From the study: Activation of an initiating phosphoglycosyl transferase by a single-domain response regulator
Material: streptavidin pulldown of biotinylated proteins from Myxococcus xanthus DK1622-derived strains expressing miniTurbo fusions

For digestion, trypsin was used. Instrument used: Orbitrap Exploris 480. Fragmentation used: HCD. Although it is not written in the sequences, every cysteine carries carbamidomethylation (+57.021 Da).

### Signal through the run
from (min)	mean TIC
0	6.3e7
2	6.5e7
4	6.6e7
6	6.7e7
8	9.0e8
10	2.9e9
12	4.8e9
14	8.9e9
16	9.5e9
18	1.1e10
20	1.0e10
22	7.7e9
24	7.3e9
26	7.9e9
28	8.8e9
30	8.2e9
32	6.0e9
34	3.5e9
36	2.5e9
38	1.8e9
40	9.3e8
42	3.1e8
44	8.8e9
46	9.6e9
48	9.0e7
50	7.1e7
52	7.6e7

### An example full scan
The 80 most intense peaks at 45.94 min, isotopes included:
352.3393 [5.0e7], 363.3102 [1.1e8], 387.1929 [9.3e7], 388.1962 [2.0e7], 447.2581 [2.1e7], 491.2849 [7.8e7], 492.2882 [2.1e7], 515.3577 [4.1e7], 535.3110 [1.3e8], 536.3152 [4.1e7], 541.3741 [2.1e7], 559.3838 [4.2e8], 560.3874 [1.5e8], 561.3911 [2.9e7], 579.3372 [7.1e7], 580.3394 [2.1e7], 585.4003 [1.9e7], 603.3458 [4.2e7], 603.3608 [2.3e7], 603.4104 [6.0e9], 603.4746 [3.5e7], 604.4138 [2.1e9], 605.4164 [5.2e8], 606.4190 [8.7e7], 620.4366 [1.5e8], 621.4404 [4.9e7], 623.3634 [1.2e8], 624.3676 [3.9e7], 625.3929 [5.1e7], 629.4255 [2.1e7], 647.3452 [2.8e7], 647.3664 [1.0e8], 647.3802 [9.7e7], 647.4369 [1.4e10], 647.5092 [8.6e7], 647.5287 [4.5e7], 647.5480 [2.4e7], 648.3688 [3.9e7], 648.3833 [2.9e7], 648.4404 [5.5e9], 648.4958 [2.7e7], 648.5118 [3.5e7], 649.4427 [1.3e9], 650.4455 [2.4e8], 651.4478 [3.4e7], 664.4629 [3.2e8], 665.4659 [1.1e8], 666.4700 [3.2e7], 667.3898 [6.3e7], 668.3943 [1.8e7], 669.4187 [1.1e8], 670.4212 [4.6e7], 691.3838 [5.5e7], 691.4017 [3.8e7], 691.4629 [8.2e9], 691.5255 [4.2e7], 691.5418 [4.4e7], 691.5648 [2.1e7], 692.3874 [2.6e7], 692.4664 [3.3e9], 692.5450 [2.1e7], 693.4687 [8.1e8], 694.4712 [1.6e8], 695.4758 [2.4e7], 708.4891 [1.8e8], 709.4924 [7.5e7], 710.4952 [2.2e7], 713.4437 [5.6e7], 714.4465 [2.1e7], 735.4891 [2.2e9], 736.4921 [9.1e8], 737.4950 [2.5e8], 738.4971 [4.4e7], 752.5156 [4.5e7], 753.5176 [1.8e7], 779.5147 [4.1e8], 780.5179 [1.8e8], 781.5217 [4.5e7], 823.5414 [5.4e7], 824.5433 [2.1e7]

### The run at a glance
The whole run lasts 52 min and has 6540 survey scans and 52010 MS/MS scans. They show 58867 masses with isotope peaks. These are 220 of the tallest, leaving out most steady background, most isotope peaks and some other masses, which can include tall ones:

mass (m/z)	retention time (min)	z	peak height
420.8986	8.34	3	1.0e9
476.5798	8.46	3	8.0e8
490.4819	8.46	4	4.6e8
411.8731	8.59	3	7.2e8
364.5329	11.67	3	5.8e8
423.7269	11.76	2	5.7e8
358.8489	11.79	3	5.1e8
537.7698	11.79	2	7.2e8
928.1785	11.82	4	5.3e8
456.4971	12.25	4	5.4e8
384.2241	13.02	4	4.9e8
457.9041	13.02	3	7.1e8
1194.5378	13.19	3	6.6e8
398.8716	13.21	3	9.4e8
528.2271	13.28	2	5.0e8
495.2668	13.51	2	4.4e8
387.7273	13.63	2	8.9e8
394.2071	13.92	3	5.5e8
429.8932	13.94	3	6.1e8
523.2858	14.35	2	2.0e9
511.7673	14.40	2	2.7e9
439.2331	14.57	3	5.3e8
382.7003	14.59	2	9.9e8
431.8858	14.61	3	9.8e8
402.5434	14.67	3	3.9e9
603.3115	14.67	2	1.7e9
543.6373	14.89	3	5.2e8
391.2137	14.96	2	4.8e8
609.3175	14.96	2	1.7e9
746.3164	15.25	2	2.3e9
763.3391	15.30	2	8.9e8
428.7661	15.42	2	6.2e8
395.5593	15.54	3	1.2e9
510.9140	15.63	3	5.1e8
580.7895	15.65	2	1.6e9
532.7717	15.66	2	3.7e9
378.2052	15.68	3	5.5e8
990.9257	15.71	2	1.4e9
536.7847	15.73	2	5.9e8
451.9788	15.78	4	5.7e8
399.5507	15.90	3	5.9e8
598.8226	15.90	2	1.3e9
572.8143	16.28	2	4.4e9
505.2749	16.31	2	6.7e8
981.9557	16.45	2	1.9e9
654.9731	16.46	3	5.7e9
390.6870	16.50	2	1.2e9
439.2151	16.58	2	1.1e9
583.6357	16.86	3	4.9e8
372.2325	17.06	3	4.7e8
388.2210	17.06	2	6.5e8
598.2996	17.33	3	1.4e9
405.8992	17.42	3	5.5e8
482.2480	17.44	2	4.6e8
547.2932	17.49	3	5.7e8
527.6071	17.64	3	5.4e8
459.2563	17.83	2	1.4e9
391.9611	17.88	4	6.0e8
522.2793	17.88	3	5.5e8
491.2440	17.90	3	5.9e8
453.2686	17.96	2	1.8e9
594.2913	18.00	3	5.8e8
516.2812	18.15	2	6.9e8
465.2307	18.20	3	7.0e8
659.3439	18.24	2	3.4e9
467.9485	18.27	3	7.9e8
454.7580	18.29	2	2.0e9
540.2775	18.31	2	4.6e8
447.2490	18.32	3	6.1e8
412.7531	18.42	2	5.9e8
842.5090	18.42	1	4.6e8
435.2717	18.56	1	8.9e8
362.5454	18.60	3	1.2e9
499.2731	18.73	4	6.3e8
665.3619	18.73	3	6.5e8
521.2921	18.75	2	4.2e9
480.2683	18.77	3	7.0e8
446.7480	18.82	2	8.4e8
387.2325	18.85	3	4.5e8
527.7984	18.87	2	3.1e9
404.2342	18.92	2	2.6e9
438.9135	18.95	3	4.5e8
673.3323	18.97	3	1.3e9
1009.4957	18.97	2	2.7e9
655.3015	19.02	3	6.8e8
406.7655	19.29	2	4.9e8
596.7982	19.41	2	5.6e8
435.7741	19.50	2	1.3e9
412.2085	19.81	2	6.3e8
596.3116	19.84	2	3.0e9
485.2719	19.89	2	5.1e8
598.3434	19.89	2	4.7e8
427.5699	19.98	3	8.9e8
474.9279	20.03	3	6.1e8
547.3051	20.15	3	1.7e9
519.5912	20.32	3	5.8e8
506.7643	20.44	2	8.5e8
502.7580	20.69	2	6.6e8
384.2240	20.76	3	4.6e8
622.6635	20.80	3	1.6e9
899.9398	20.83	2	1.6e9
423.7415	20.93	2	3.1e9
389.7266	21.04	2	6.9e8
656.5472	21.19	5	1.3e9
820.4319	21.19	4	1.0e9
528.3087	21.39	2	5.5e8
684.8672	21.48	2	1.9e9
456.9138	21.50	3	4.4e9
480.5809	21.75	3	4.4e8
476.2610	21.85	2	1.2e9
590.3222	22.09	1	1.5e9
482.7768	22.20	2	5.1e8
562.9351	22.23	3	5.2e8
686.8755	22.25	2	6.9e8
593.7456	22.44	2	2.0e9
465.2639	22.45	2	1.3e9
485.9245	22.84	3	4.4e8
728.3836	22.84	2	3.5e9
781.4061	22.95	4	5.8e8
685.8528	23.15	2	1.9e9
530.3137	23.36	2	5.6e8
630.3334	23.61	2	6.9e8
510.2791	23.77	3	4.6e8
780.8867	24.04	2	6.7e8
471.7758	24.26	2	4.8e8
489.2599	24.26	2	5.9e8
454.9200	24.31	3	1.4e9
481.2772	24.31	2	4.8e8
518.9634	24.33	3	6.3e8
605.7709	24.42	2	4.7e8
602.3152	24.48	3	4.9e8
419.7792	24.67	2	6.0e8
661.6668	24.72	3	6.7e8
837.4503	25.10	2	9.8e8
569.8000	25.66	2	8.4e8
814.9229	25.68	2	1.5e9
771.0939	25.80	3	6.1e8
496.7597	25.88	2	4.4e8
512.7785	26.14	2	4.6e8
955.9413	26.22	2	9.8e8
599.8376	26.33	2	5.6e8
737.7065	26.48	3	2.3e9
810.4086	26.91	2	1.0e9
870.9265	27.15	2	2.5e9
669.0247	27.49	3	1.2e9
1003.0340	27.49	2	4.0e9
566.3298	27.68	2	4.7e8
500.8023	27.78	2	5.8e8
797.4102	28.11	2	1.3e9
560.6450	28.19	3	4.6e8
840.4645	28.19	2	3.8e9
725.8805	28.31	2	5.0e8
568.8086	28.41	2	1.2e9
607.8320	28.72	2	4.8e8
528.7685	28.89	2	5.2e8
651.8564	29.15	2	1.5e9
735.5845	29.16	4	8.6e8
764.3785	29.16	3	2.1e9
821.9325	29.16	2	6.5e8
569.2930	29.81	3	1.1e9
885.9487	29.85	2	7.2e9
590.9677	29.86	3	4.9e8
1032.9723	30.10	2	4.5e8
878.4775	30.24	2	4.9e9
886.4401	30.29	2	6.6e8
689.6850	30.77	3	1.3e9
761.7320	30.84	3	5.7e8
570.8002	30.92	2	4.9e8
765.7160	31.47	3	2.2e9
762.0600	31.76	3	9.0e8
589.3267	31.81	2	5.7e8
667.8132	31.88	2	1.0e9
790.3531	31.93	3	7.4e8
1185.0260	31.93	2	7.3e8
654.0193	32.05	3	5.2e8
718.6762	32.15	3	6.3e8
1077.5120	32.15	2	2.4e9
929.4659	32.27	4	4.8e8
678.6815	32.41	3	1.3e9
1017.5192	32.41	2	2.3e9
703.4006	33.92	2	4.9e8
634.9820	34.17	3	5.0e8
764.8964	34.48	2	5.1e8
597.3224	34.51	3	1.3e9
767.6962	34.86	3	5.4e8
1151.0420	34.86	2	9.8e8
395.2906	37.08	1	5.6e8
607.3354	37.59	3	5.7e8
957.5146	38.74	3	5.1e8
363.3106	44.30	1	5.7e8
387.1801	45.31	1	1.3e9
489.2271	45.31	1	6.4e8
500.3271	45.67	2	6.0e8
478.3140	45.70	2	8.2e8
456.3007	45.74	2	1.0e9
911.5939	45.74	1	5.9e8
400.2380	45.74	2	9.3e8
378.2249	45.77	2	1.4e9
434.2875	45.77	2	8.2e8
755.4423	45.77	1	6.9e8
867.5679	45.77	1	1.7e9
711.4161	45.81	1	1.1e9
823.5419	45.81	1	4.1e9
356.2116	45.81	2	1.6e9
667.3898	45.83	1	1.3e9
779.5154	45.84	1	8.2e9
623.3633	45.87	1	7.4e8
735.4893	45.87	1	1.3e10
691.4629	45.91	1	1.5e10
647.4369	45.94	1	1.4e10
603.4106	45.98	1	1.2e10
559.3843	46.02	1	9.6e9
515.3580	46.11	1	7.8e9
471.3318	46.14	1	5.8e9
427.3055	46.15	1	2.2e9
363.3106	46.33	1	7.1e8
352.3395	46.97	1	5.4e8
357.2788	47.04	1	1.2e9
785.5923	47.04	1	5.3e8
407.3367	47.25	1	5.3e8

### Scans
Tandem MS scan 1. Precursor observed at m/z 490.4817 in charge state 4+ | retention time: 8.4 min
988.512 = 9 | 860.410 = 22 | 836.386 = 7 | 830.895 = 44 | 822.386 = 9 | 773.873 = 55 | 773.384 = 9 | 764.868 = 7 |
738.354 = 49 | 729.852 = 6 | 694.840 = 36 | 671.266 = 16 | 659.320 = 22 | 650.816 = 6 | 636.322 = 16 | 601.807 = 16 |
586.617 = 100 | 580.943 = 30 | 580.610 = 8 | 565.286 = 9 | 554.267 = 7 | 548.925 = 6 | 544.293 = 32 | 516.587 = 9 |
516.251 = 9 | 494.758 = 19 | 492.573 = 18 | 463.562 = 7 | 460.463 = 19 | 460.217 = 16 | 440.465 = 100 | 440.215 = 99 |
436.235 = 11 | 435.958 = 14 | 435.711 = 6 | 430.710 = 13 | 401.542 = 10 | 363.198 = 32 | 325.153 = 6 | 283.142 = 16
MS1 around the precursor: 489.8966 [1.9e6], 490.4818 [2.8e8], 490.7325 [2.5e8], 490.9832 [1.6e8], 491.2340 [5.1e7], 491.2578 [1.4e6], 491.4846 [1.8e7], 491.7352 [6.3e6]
Candidate: SNPNASADDVKSHAESTTK (very strong)
What each peak is:
ion	m/z
y5	565.286
y6 +A	636.322
y7 +H	773.384
y8 +S	860.410
y8²⁺	430.710
y9 +K	988.512
y9²⁺	494.758
y10²⁺ +V	544.293
y10³⁺	363.198
y11²⁺ +D	601.807
y11³⁺	401.542
y12²⁺ +D	659.320
y13²⁺ +A	694.840
y13³⁺	463.562
y14²⁺ +S	738.354
y14³⁺	492.573
y15²⁺ +A	773.873
y15³⁺	516.251
y16²⁺ +N	830.895
y16³⁺	554.267
y17³⁺ +P	586.617
y17⁴⁺	440.215
y15-H2O²⁺	764.868
y16-NH3²⁺	822.386
PNA internal	283.142
y17⁴⁺ M+1	440.465
y15³⁺ M+1	516.587

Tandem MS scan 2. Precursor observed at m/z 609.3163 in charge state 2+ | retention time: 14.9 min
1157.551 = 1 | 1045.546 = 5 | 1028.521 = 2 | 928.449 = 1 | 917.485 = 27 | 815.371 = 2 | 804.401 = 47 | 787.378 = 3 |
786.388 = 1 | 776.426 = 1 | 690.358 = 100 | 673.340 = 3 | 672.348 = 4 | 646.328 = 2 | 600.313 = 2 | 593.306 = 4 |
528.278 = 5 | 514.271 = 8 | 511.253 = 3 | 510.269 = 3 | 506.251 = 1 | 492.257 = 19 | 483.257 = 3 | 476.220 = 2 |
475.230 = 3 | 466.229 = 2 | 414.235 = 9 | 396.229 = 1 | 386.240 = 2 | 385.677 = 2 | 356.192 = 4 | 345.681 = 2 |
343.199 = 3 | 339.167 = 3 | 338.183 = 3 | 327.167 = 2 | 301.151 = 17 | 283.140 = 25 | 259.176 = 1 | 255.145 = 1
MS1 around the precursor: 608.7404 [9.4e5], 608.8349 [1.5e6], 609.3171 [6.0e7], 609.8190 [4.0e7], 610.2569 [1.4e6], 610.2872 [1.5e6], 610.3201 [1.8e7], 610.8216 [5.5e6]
Candidate: ATQLNPTPGYR (very strong)
What each peak is:
ion	m/z
y2 +YR	338.183
y4 +PG	492.257
y5 +T	593.306
y6 +P	690.358
y6²⁺	345.681
y7 +N	804.401
y8 +L	917.485
y9 +Q	1045.546
b3 +ATQ	301.151
b4 +L	414.235
b5 +N	528.278
y4-NH3	475.230
y6-H2O	672.348
y7-H2O	786.388
y7-NH3	787.378
y9-NH3	1028.521
y9-H2O²⁺	514.271
b3-H2O	283.140
b4-H2O	396.229
b5-H2O	510.269
b5-NH3	511.253
a4	386.240
p-H2O²⁺	600.313
TQL internal	343.199
QLN internal	356.192

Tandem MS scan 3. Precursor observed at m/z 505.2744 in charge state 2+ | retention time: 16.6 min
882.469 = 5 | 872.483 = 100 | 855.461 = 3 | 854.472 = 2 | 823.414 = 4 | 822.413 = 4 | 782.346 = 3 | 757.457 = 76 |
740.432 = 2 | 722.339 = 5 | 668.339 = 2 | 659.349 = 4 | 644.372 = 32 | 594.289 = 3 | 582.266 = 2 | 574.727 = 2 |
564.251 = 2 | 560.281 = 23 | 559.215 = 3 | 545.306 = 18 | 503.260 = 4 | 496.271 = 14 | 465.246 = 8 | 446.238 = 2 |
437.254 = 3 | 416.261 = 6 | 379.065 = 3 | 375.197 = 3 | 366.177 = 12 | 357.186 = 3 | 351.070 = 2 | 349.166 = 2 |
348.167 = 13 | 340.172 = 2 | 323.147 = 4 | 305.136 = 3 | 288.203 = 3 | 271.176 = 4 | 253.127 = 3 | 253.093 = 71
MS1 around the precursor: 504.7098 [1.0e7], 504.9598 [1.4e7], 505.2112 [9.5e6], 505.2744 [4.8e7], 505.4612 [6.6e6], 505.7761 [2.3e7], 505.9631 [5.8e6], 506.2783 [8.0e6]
Candidate: HDLVEQLR (very strong)
What each peak is:
ion	m/z
y2 +LR	288.203
y3 +Q	416.261
y4 +E	545.306
y5 +V	644.372
y6 +L	757.457
y7 +D	872.483
b2 +HD	253.093
b3 +L	366.177
b4 +V	465.246
b5 +E	594.289
y2-NH3	271.176
y6-NH3	740.432
y7-H2O	854.472
y7-NH3	855.461
b3-H2O	348.167
a4	437.254
p-H2O²⁺	496.271

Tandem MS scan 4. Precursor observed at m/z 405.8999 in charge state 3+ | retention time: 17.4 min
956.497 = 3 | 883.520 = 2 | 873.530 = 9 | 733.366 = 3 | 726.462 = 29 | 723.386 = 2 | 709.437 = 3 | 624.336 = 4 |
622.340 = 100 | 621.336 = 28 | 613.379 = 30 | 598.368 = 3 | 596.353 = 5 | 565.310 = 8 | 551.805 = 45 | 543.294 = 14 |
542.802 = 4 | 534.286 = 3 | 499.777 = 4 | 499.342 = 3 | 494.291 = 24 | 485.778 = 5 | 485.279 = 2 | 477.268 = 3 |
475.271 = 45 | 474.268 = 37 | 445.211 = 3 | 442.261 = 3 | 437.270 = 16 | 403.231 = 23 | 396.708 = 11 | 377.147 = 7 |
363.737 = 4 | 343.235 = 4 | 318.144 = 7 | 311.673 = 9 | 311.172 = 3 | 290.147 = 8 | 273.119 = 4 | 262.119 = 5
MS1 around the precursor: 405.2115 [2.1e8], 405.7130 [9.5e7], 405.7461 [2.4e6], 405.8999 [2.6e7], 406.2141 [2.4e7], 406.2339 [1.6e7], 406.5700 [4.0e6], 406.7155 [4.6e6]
Candidate: LDNFINRPVK (very strong)
What each peak is:
ion	m/z
y3 +PVK	343.235
y5 +NR	613.379
y6 +I	726.462
y6²⁺	363.737
y7 +F	873.530
y7²⁺	437.270
y8²⁺ +N	494.291
y9²⁺ +D	551.805
y5-NH3	596.353
y6-NH3	709.437
y8-NH3²⁺	485.778
y9-H2O²⁺	542.802
y9-NH3²⁺	543.294
DNF internal	377.147

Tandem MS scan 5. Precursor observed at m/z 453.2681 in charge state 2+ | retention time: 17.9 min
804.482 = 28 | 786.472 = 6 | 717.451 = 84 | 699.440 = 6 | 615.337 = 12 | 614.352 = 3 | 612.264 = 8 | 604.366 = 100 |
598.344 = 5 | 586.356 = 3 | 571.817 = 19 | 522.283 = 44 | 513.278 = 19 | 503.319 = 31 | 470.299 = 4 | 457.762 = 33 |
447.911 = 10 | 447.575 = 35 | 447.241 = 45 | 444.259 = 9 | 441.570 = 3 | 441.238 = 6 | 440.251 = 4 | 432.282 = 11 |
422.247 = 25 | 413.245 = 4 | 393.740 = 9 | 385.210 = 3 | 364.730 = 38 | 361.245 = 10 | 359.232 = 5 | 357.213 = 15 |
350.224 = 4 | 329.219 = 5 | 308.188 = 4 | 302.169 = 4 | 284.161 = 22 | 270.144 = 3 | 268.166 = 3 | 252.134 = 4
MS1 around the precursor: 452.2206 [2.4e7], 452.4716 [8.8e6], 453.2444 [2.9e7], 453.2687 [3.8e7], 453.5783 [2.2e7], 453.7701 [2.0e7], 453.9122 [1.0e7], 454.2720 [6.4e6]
Candidate: TSLTAAITK (very strong)
What each peak is:
ion	m/z
y3 +ITK	361.245
y4 +A	432.282
y5 +A	503.319
y6 +T	604.366
y7 +L	717.451
y7²⁺	359.232
y8 +S	804.482
b3 +TSL	302.169
y6-H2O	586.356
y7-H2O	699.440
y7-H2O²⁺	350.224
y8-H2O	786.472
y8-H2O²⁺	393.740
b3-H2O	284.161
b4-H2O	385.210
p-H2O²⁺	444.259
LTAA internal	357.213

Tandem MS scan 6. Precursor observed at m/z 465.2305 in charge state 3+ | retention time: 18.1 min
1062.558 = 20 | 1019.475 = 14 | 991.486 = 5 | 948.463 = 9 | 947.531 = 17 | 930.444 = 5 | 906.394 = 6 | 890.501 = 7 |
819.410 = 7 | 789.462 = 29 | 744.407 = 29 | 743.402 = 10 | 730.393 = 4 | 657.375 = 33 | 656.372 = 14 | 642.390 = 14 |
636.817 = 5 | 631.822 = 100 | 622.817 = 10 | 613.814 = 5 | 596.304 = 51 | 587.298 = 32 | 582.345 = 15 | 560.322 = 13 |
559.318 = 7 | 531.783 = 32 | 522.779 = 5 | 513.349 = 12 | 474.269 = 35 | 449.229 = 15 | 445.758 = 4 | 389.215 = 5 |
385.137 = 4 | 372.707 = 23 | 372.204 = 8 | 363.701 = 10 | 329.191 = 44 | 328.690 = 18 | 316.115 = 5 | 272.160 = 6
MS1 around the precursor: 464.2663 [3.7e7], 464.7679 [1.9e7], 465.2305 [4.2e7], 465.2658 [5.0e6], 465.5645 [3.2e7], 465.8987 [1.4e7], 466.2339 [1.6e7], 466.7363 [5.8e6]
Candidate: MAEDGTFERLPK (very strong)
What each peak is:
ion	m/z
y4	513.349
y5 +E	642.390
y6 +F	789.462
y7 +T	890.501
y7²⁺	445.758
y8 +G	947.531
y8²⁺	474.269
y9 +D	1062.558
y9²⁺	531.783
y10²⁺ +E	596.304
y11²⁺ +A	631.822
y9-H2O²⁺	522.779
y10-H2O²⁺	587.298
y11-H2O²⁺	622.817
AED internal	316.115

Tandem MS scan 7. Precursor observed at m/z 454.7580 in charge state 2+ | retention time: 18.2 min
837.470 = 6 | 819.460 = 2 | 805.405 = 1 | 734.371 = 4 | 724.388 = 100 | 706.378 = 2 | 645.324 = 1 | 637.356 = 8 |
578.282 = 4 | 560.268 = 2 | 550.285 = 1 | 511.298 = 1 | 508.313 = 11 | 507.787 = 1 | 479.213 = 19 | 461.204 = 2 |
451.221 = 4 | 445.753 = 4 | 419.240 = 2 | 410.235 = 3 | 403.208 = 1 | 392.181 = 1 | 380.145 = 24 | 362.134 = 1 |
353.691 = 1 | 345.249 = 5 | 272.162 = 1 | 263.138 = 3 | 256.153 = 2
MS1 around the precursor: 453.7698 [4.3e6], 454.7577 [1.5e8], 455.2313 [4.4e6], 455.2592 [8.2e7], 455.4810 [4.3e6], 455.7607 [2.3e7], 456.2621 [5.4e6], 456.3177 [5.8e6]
Candidate: ALSEYVVK (very strong)
What each peak is:
ion	m/z
y3 +VVK	345.249
y4 +Y	508.313
y5 +E	637.356
y6 +S	724.388
y7 +L	837.470
y7²⁺	419.240
b3 +ALS	272.162
y6-H2O	706.378
y6-H2O²⁺	353.691
y7-H2O	819.460
y7-H2O²⁺	410.235
b6-H2O	645.324
p-H2O²⁺	445.753
YV internal	263.138
SEY-H2O internal	362.134
SEY internal	380.145
EYV internal	392.181
SEYV internal	479.213

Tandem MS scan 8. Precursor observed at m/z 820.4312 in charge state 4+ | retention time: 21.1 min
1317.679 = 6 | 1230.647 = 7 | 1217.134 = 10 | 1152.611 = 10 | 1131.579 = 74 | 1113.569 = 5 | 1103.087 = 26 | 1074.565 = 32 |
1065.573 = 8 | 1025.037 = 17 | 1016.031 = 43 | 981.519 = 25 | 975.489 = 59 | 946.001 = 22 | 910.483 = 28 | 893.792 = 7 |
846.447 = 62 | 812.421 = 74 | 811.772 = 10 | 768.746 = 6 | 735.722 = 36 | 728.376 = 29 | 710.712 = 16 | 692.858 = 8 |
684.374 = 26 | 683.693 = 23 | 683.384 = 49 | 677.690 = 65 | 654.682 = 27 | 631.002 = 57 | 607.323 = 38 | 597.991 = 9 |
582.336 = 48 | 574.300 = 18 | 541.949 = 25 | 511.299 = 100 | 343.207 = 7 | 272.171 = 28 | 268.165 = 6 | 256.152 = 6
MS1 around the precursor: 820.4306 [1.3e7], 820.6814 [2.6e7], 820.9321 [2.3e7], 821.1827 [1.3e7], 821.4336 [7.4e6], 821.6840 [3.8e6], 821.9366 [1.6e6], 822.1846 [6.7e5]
Candidate: RGQGPETTIVHHAAPAPVAASVGVEYTAPAAPR (very strong)
What each peak is:
ion	m/z
y2 +PR	272.171
y3 +A	343.207
y5 +PA	511.299
y5²⁺	256.152
y6 +A	582.336
y7 +T	683.384
y8 +Y	846.447
y9 +E	975.489
y10 +V	1074.565
y11 +G	1131.579
y12 +V	1230.647
y13 +S	1317.679
b13²⁺	692.858
b14²⁺ +A	728.376
b16²⁺ +PA	812.421
b16³⁺	541.949
b17³⁺ +P	574.300
b18²⁺ +V	910.483
b18³⁺	607.323
b19²⁺ +A	946.001
b19³⁺	631.002
b20²⁺ +A	981.519
b20³⁺	654.682
b21²⁺ +S	1025.037
b21³⁺	683.693
b23²⁺ +VG	1103.087
b23³⁺	735.722
b24²⁺ +V	1152.611
b24³⁺	768.746
b25²⁺ +E	1217.134
y11-H2O	1113.569
b21-H2O²⁺	1016.031
b22-H2O²⁺	1065.573
APV internal	268.165

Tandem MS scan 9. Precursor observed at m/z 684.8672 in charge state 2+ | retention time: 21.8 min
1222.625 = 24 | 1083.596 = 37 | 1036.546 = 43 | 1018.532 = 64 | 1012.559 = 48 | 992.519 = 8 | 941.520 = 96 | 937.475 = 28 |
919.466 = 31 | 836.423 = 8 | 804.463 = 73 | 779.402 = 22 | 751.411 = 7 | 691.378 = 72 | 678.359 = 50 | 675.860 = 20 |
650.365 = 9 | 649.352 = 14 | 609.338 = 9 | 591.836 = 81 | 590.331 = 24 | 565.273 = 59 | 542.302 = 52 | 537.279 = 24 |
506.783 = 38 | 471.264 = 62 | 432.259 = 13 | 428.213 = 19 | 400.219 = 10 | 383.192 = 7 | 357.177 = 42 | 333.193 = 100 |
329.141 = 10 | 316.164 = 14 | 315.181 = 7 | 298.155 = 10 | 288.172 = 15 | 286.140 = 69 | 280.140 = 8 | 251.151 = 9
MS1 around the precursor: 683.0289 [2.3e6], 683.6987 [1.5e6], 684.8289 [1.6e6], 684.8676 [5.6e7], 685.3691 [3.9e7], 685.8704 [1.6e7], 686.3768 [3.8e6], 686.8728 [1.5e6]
Candidate: ADVAAHITGTVWK (very strong)
What each peak is:
ion	m/z
y2 +WK	333.193
y3 +V	432.259
y5 +GT	590.331
y6 +T	691.378
y7 +I	804.463
y8 +H	941.520
y8²⁺	471.264
y9 +A	1012.559
y9²⁺	506.783
y10 +A	1083.596
y10²⁺	542.302
y11²⁺ +V	591.836
y12²⁺ +D	649.352
b3 +ADV	286.140
b4 +A	357.177
b5 +A	428.213
b6 +H	565.273
b7 +I	678.359
b8 +T	779.402
b9 +G	836.423
b10 +T	937.475
b11 +V	1036.546
b12 +W	1222.625
y2-H2O	315.181
y2-NH3	316.164
b10-H2O	919.466
b11-H2O	1018.532
a5	400.219
a6	537.279
a7	650.365
a8	751.411
p-H2O²⁺	675.860
HI internal	251.151
AAH internal	280.140

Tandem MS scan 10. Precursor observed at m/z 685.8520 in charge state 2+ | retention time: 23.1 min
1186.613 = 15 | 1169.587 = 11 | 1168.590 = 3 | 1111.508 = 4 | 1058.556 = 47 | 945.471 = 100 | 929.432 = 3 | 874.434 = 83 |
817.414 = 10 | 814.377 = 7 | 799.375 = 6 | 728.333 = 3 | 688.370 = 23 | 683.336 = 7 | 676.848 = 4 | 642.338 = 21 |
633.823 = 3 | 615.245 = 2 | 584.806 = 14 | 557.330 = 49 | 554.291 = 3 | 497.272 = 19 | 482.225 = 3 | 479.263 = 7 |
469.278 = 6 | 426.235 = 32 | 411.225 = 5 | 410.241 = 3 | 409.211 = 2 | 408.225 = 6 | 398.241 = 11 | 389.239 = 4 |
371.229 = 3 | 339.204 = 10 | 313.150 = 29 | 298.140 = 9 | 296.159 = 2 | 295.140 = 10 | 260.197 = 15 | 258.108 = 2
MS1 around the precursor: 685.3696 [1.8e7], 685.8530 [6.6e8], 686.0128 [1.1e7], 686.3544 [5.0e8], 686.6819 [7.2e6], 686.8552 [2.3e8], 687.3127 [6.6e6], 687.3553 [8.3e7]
Candidate: SPQLAGEMPAELK (very strong)
What each peak is:
ion	m/z
y2 +LK	260.197
y3 +E	389.239
y5 +PA	557.330
y6 +M	688.370
y7 +E	817.414
y7²⁺	409.211
y8 +G	874.434
y9 +A	945.471
y10 +L	1058.556
y11 +Q	1186.613
y12²⁺ +P	642.338
b3 +SPQ	313.150
b4 +L	426.235
b5 +A	497.272
b6 +G	554.291
b7 +E	683.336
b8 +M	814.377
b11 +PAE	1111.508
y3-H2O	371.229
y11-NH3	1169.587
y11-H2O²⁺	584.806
y12-NH3²⁺	633.823
b3-H2O	295.140
b4-H2O	408.225
b5-H2O	479.263
a4	398.241
a5	469.278
p-H2O²⁺	676.848
AGE internal	258.108
PAE internal	298.140
PQL internal	339.204
PQLA internal	410.241
PAEL internal	411.225

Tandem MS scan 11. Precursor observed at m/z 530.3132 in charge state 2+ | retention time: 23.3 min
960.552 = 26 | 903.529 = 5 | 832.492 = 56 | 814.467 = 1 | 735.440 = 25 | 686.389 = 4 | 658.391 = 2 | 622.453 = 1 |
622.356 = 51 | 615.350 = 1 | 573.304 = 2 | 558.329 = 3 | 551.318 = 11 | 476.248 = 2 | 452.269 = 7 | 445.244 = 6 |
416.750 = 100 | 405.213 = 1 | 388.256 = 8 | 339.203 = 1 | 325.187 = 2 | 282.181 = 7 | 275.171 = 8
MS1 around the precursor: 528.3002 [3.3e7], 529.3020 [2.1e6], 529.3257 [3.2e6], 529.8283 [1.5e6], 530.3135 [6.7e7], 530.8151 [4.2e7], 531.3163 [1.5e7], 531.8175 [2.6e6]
Candidate: VGAPIAYIGAK (very strong)
What each peak is:
ion	m/z
y3 +GAK	275.171
y4 +I	388.256
y5 +Y	551.318
y6 +A	622.356
y7 +I	735.440
y8 +P	832.492
y8²⁺	416.750
y9 +A	903.529
y9²⁺	452.269
y10 +G	960.552
b4	325.187
API internal	282.181
GAPI internal	339.203
AYIG internal	405.213
PIAY internal	445.244
PIAYI internal	558.329
PIAYIG internal	615.350

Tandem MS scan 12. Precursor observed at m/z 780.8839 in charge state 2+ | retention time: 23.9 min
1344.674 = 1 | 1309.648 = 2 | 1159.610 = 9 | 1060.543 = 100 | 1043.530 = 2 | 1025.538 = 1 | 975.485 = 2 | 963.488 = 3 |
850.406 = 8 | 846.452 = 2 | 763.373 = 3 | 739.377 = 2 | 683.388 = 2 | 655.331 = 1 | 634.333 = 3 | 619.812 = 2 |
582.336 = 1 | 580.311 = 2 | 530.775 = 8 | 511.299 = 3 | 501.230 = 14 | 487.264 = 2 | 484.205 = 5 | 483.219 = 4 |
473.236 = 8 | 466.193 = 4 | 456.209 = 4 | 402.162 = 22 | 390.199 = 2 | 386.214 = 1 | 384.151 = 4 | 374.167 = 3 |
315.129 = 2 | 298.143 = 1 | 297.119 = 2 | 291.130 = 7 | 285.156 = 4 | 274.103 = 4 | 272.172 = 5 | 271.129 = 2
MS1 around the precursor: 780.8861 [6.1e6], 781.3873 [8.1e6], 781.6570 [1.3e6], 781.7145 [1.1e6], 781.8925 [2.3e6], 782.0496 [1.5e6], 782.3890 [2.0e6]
Candidate: SEGQVPISEFTNPR (very strong)
What each peak is:
ion	m/z
y2 +PR	272.172
y3 +N	386.214
y4 +T	487.264
y5 +F	634.333
y6 +E	763.373
y7 +S	850.406
y8 +I	963.488
y9 +P	1060.543
y9²⁺	530.775
y10 +V	1159.610
y10²⁺	580.311
b3 +SEG	274.103
b4 +Q	402.162
b5 +V	501.230
b4-H2O	384.151
b5-H2O	483.219
b5-NH3	484.205
a4	374.167
a5	473.236
GQV internal	285.156
EGQ-H2O internal	297.119
EGQ internal	315.129
Further peaks fit a co-eluting peptide: GQGPETTIVHHAAPAPVAASVGVEYTAPAAPR (4+, m/z 781.41): y5 511.299, y6 582.336, y8 846.452, y9 975.485

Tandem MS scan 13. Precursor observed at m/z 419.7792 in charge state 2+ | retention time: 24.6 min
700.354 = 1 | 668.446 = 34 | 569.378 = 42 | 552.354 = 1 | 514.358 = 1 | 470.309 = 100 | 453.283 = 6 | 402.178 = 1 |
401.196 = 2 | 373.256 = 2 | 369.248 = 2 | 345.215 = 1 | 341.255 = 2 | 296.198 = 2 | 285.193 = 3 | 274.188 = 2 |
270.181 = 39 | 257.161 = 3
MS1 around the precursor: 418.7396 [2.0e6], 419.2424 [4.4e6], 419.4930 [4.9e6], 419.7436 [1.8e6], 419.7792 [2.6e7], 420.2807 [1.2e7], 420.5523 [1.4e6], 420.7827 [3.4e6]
Candidate: GLVVPVVR (very strong)
What each peak is:
ion	m/z
y2 +VR	274.188
y3 +V	373.256
y4 +P	470.309
y5 +V	569.378
y5²⁺	285.193
y6 +V	668.446
b3 +GLV	270.181
b4 +V	369.248
y2-NH3	257.161
y4-NH3	453.283
y5-NH3	552.354
a4	341.255
VVP internal	296.198

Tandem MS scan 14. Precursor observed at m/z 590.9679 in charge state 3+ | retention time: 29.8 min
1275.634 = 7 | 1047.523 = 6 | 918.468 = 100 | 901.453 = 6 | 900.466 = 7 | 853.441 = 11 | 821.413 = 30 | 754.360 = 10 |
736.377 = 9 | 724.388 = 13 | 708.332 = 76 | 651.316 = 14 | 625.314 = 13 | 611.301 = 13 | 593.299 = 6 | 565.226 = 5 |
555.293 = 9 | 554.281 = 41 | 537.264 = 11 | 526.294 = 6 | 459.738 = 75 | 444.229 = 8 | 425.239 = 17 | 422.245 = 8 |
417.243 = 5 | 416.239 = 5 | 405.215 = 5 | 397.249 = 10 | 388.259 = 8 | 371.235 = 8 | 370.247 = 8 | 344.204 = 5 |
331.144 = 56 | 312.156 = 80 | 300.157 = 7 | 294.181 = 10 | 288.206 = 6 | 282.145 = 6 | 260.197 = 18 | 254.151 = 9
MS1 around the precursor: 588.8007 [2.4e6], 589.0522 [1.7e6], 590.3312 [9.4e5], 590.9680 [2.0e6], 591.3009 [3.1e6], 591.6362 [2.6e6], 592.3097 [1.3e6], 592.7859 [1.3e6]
Candidate: EAVPVDLEPLGNDQFK (very strong)
What each peak is:
ion	m/z
y2 +FK	294.181
y3 +Q	422.245
y4 +D	537.264
y5 +N	651.316
y6 +G	708.332
y7 +L	821.413
y8 +P	918.468
y8²⁺	459.738
y9 +E	1047.523
y11 +DL	1275.634
y13²⁺ +PV	736.377
b3 +EAV	300.157
b6 +PVD	611.301
b7 +L	724.388
b8 +E	853.441
y3-NH3	405.215
y8-H2O	900.466
y8-NH3	901.453
b3-H2O	282.145
b6-H2O	593.299
PVD internal	312.156
PVDL internal	425.239
PVDLE internal	554.281

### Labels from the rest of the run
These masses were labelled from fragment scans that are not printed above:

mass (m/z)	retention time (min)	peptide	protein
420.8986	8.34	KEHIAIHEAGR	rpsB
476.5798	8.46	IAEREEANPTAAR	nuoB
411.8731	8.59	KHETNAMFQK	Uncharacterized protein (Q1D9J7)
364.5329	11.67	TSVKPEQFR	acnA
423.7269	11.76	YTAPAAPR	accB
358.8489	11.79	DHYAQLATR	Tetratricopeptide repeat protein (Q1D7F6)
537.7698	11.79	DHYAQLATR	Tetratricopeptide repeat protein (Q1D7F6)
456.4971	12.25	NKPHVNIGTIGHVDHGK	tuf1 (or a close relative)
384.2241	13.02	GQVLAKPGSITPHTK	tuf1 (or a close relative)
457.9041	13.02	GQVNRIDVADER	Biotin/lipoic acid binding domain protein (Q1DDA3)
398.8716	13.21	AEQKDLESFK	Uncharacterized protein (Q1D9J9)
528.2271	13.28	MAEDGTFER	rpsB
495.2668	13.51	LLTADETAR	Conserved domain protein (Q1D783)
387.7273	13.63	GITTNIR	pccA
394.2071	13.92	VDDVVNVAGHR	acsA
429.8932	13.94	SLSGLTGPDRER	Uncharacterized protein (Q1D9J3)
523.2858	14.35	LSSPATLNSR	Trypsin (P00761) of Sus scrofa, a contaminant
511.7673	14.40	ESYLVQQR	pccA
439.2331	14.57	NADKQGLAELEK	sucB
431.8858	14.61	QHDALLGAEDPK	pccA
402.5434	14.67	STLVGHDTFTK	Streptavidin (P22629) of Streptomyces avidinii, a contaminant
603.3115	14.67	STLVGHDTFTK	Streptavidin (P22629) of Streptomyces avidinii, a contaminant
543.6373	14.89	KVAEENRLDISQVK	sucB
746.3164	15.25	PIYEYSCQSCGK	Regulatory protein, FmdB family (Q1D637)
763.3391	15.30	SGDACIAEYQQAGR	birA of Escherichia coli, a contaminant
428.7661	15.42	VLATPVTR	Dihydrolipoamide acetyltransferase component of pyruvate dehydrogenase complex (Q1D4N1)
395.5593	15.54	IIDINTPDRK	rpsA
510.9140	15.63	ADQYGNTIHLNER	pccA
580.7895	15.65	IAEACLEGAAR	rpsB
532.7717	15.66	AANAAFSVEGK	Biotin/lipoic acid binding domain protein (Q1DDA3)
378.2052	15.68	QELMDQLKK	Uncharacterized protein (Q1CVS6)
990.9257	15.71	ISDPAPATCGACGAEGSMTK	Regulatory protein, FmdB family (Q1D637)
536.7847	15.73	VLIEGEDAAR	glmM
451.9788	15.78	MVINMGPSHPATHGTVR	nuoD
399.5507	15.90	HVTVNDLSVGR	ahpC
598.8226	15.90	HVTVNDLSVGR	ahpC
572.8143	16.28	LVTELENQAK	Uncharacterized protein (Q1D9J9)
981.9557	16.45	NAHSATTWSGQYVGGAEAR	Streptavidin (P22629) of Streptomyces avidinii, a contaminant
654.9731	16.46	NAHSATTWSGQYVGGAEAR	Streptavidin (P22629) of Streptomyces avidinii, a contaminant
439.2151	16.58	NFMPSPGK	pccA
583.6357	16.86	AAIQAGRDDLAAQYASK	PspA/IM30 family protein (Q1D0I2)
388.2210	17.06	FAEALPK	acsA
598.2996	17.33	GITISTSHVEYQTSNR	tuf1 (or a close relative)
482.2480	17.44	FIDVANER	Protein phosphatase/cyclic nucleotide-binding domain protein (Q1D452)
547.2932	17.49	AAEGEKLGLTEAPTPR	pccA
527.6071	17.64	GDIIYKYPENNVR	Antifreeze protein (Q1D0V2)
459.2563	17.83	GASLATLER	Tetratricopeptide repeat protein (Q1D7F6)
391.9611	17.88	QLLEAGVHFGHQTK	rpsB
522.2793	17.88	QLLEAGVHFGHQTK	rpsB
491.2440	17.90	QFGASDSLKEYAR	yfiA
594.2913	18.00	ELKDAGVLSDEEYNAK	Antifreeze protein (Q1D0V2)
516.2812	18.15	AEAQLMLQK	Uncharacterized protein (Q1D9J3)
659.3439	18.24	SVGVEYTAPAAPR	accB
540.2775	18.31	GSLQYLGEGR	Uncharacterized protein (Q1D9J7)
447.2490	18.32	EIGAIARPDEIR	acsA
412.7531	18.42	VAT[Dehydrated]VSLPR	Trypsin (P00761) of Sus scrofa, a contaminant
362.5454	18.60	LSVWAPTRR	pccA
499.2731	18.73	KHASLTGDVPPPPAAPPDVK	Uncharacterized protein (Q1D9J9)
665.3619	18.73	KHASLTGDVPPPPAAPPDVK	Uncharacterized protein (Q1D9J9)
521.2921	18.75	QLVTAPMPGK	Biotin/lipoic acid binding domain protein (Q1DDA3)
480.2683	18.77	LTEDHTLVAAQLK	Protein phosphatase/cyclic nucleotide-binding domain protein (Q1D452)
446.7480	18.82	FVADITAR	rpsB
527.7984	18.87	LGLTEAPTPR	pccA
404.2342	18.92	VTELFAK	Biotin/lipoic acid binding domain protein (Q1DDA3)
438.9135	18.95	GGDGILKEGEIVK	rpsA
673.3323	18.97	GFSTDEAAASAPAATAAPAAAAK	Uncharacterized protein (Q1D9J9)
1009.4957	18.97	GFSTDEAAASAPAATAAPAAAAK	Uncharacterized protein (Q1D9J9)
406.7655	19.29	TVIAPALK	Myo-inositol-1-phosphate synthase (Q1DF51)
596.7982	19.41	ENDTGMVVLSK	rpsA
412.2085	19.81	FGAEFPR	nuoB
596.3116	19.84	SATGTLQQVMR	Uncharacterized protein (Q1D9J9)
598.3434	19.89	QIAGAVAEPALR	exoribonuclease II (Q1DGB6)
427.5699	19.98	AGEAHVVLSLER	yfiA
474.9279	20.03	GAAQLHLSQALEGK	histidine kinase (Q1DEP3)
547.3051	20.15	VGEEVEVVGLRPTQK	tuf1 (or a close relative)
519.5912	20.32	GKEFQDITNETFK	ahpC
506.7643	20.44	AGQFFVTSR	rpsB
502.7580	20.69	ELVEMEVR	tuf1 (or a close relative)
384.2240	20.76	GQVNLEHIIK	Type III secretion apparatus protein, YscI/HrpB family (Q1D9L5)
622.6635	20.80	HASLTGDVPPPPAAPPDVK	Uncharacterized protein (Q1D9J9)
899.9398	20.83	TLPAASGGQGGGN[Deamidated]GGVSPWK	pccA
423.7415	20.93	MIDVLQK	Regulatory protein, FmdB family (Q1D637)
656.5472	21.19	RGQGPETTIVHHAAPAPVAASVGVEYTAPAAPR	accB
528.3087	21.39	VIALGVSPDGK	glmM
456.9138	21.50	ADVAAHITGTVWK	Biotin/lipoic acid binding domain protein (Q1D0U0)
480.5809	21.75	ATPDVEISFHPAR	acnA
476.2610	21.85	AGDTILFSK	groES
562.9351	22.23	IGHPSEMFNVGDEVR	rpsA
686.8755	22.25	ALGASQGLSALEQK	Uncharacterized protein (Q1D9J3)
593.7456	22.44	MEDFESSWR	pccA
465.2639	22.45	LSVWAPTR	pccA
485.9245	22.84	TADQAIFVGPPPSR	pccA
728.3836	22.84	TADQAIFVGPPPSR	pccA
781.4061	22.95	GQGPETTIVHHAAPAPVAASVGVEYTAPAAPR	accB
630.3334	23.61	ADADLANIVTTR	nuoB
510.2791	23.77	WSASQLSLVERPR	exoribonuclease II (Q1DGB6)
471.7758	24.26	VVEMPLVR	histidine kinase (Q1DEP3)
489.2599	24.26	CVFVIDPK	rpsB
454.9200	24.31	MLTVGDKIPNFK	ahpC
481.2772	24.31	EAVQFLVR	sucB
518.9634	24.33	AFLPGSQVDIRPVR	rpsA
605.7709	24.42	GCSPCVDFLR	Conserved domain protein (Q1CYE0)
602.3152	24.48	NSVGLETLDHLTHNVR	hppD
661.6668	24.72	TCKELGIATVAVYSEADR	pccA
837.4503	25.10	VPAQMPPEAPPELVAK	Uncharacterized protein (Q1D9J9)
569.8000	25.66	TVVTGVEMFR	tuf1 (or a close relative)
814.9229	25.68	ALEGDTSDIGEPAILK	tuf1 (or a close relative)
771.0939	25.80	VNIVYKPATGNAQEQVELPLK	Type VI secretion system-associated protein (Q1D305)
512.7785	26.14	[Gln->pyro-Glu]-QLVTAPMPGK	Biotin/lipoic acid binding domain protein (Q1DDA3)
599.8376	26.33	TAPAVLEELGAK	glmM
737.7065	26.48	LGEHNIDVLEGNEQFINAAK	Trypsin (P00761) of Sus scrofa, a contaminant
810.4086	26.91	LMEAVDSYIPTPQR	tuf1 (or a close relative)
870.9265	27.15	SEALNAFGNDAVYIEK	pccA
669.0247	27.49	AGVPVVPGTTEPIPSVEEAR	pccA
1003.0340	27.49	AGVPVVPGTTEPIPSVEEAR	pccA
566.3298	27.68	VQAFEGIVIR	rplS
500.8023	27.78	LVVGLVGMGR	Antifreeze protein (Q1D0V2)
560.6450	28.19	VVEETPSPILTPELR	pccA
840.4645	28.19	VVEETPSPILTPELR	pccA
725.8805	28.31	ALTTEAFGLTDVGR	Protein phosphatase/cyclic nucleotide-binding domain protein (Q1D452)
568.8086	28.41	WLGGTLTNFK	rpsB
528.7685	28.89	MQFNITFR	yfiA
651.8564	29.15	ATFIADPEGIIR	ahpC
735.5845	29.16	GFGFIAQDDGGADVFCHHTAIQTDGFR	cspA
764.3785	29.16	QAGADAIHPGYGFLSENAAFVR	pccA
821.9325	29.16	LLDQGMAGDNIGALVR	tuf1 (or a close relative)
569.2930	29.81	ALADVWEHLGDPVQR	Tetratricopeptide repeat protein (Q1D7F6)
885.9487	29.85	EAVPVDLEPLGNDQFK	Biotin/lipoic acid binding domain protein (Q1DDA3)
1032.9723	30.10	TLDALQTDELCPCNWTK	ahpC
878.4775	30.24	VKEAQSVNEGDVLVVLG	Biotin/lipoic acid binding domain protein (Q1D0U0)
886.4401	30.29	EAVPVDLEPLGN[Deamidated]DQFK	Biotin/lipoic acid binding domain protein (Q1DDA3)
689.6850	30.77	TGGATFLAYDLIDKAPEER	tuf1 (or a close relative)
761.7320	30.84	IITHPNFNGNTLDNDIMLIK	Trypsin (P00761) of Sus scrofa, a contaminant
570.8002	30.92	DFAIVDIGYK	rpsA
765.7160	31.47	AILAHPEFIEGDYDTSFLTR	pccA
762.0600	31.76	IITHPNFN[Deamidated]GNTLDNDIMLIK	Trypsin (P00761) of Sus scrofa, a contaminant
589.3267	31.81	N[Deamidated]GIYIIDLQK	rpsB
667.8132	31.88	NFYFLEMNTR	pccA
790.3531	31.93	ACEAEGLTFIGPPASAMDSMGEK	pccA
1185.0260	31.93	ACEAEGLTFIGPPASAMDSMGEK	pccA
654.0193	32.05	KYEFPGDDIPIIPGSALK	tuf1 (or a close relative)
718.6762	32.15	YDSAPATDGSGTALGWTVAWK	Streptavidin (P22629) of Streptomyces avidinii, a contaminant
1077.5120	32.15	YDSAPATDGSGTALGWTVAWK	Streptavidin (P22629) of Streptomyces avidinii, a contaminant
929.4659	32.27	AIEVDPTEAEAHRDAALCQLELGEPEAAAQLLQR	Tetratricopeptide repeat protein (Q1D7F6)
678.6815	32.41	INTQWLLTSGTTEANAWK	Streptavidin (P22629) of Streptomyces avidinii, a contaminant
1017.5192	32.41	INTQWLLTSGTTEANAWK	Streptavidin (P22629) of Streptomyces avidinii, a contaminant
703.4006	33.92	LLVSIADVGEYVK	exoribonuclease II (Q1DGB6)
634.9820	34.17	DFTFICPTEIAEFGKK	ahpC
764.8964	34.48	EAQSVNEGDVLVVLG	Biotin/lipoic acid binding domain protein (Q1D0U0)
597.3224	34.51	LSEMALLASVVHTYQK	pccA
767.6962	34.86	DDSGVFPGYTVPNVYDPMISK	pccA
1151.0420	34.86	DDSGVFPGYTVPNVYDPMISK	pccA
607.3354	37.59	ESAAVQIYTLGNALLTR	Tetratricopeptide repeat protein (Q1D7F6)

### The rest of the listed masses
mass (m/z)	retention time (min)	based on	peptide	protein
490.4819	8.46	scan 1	SNPNASADDVKSHAESTTK	Uncharacterized protein (Q1D9J7)
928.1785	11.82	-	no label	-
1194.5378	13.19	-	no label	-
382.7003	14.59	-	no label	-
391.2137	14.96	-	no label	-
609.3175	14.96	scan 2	ATQLNPTPGYR	Tetratricopeptide repeat protein (Q1D7F6)
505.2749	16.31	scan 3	HDLVEQLR	yfiA
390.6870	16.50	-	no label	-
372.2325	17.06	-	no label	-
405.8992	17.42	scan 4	LDNFINRPVK	birA of Escherichia coli, a contaminant
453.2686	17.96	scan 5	TSLTAAITK	tuf1 (or a close relative)
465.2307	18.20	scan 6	MAEDGTFERLPK	rpsB
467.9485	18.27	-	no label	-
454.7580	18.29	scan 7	ALSEYVVK	pccA
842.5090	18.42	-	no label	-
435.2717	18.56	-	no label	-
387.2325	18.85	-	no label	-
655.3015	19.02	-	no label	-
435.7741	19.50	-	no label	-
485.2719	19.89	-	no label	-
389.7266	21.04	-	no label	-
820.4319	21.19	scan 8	RGQGPETTIVHHAAPAPVAASVGVEYTAPAAPR	accB
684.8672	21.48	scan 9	ADVAAHITGTVWK	Biotin/lipoic acid binding domain protein (Q1D0U0)
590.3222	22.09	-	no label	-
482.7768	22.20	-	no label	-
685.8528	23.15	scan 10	SPQLAGEMPAELK	Phosphoribosyl transferase domain protein (Q1DDD8)
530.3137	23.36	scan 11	VGAPIAYIGAK	pdhC
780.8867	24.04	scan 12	SEGQVPISEFTNPR	rpsA
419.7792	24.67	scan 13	GLVVPVVR	sucB
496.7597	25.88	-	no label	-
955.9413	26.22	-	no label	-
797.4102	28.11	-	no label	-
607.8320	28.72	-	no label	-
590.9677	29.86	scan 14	EAVPVDLEPLGNDQFK	Biotin/lipoic acid binding domain protein (Q1DDA3)
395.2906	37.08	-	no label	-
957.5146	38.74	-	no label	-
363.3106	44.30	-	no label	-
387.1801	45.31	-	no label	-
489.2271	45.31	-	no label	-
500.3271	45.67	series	probably an ethoxylated polymer, one of a series 44.026 Da apart in neutral mass	-
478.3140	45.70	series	probably an ethoxylated polymer, one of a series 44.026 Da apart in neutral mass	-
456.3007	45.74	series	probably an ethoxylated polymer, one of a series 44.026 Da apart in neutral mass	-
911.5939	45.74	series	probably an ethoxylated polymer, one of a series 44.026 Da apart in neutral mass	-
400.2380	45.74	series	probably an ethoxylated polymer, one of a series 44.026 Da apart in neutral mass	-
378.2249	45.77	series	probably an ethoxylated polymer, one of a series 44.026 Da apart in neutral mass	-
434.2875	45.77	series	probably an ethoxylated polymer, one of a series 44.026 Da apart in neutral mass	-
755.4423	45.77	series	probably an ethoxylated polymer, one of a series 44.026 Da apart in neutral mass	-
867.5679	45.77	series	probably an ethoxylated polymer, one of a series 44.026 Da apart in neutral mass	-
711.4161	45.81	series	probably an ethoxylated polymer, one of a series 44.026 Da apart in neutral mass	-
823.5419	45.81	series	probably an ethoxylated polymer, one of a series 44.026 Da apart in neutral mass	-
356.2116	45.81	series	probably an ethoxylated polymer, one of a series 44.026 Da apart in neutral mass	-
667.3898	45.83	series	probably an ethoxylated polymer, one of a series 44.026 Da apart in neutral mass	-
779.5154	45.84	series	probably an ethoxylated polymer, one of a series 44.026 Da apart in neutral mass	-
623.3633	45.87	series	probably an ethoxylated polymer, one of a series 44.026 Da apart in neutral mass	-
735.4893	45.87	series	probably an ethoxylated polymer, one of a series 44.026 Da apart in neutral mass	-
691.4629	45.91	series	probably an ethoxylated polymer, one of a series 44.026 Da apart in neutral mass	-
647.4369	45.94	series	probably an ethoxylated polymer, one of a series 44.026 Da apart in neutral mass	-
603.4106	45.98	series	probably an ethoxylated polymer, one of a series 44.026 Da apart in neutral mass	-
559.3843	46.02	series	probably an ethoxylated polymer, one of a series 44.026 Da apart in neutral mass	-
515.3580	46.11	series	probably an ethoxylated polymer, one of a series 44.026 Da apart in neutral mass	-
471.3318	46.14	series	probably an ethoxylated polymer, one of a series 44.026 Da apart in neutral mass	-
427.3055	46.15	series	probably an ethoxylated polymer, one of a series 44.026 Da apart in neutral mass	-
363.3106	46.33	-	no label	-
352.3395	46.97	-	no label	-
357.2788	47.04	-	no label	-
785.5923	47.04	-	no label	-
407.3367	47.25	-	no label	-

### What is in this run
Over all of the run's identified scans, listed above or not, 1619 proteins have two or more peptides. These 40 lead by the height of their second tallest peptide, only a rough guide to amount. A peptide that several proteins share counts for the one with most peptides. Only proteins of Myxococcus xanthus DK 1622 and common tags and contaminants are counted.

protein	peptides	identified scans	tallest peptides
Biotin/lipoic acid binding domain protein (MXAN_5594, Q1D0U0)	10	128	4.9e9 4.4e9 5.1e8
Biotin/lipoic acid binding domain protein (MXAN_1110, Q1DDA3)	23	90	7.2e9 4.2e9 3.7e9
Propionyl-CoA carboxylase, alpha subunit (pccA, Q1DDA2)	148	561	4.0e9 4.0e9 3.8e9
Streptavidin (P22629, Streptomyces avidinii), a common contaminant	41	229	5.7e9 3.9e9 2.4e9
Uncharacterized protein (MXAN_2454, Q1D9J9)	64	189	4.4e9 3.0e9 2.7e9
Trypsin (P00761, Sus scrofa), a common contaminant	30	106	7.7e9 2.3e9 2.0e9
Regulatory protein, FmdB family (MXAN_3699, Q1D637)	10	49	3.1e9 2.3e9 1.4e9
Elongation factor Tu 1 (tuf1, Q1D7V1)	88	297	1.8e9 1.7e9 1.5e9
Tetratricopeptide repeat protein (MXAN_3218, Q1D7F6)	47	141	1.7e9 1.4e9 1.1e9
Alkyl hydroperoxide reductase C (ahpC, Q1DC07)	43	116	1.5e9 1.4e9 1.3e9
Biotin carboxyl carrier protein of acetyl-CoA carboxylase (accB, Q1D0B8)	39	163	3.4e9 1.3e9 5.8e8
Small ribosomal subunit protein uS2 (rpsB, Q1D1H9)	38	110	1.6e9 1.2e9 1.0e9
NADH-quinone oxidoreductase subunit B (nuoB, Q1D8S3)	20	58	8.0e8 6.9e8 6.3e8
Uncharacterized protein (MXAN_2457, Q1D9J3)	18	38	6.9e8 6.9e8 6.1e8
Small ribosomal subunit protein bS1 (rpsA, Q1D5U8)	77	180	1.2e9 6.7e8 6.3e8
Ribosome hibernation promoting factor (yfiA, Q1DDE8)	22	66	8.9e8 6.7e8 5.9e8
Acetyl-coenzyme A synthetase (acsA, Q1D984)	75	147	6.5e8 6.1e8 5.5e8
Antifreeze protein (MXAN_5582, Q1D0V2)	64	133	5.8e8 5.8e8 5.4e8
Phosphoglucosamine mutase (glmM, Q1D498)	42	117	5.9e8 5.6e8 5.5e8
Bifunctional ligase/repressor BirA (birA, P06709, Escherichia coli), a common contaminant	31	64	8.9e8 5.5e8 5.4e8
Dihydrolipoyllysine-residue succinyltransferase component of 2-oxoglutarate dehydrogenase complex (sucB, Q1CZK2)	45	110	6.0e8 5.3e8 5.2e8
Protein phosphatase/cyclic nucleotide-binding domain protein (MXAN_4398, Q1D452)	48	99	7.0e8 5.0e8 4.6e8
histidine kinase (MXAN_0612, Q1DEP3)	73	174	6.1e8 4.8e8 4.1e8
exoribonuclease II (MXAN_0024, Q1DGB6)	67	118	4.9e8 4.7e8 4.6e8
Uncharacterized protein (MXAN_2455, Q1D9J7)	15	60	7.2e8 4.6e8 4.6e8
Aconitate hydratase (acnA, Q1DCK3)	88	217	5.8e8 4.4e8 3.8e8
Acetyltransferase component of pyruvate dehydrogenase complex (pdhC, Q1D8Y6)	44	118	5.6e8 4.3e8 3.8e8
4-hydroxyphenylpyruvate dioxygenase (hppD, Q1D8M0)	47	101	4.9e8 4.3e8 4.2e8
Type VI secretion system-associated protein (MXAN_4807, Q1D305)	33	64	6.1e8 4.3e8 3.1e8
PspA/IM30 family protein (MXAN_5703, Q1D0I2)	44	97	4.9e8 4.2e8 3.8e8
Phosphoribosyl transferase domain protein (MXAN_1075, Q1DDD8)	40	112	1.9e9 4.1e8 4.0e8
Dihydrolipoamide acetyltransferase component of pyruvate dehydrogenase complex (MXAN_4217, Q1D4N1)	35	71	6.2e8 4.0e8 2.8e8
Adenosylhomocysteinase (ahcY, Q1CY84)	40	74	4.1e8 3.9e8 1.9e8
Large ribosomal subunit protein bL19 (rplS, Q1D6I1)	21	38	4.7e8 3.8e8 2.5e8
Conserved domain protein (MXAN_3291, Q1D783)	41	93	4.4e8 3.7e8 3.4e8
Uncharacterized protein (MXAN_7390, Q1CVS6)	29	64	5.5e8 3.6e8 3.3e8
Co-chaperonin GroES (groES, Q1D2S2)	11	26	1.2e9 3.6e8 1.7e8
NADH-quinone oxidoreductase subunit D (nuoD, Q1D8S7)	55	149	5.7e8 3.4e8 3.4e8
adenosine deaminase (BHS09_07510, A0AAE6FXB9)	36	90	3.6e8 3.2e8 2.8e8
NADH-quinone oxidoreductase subunit C (nuoC, A0A4Y6CT84)	42	88	4.1e8 3.2e8 3.0e8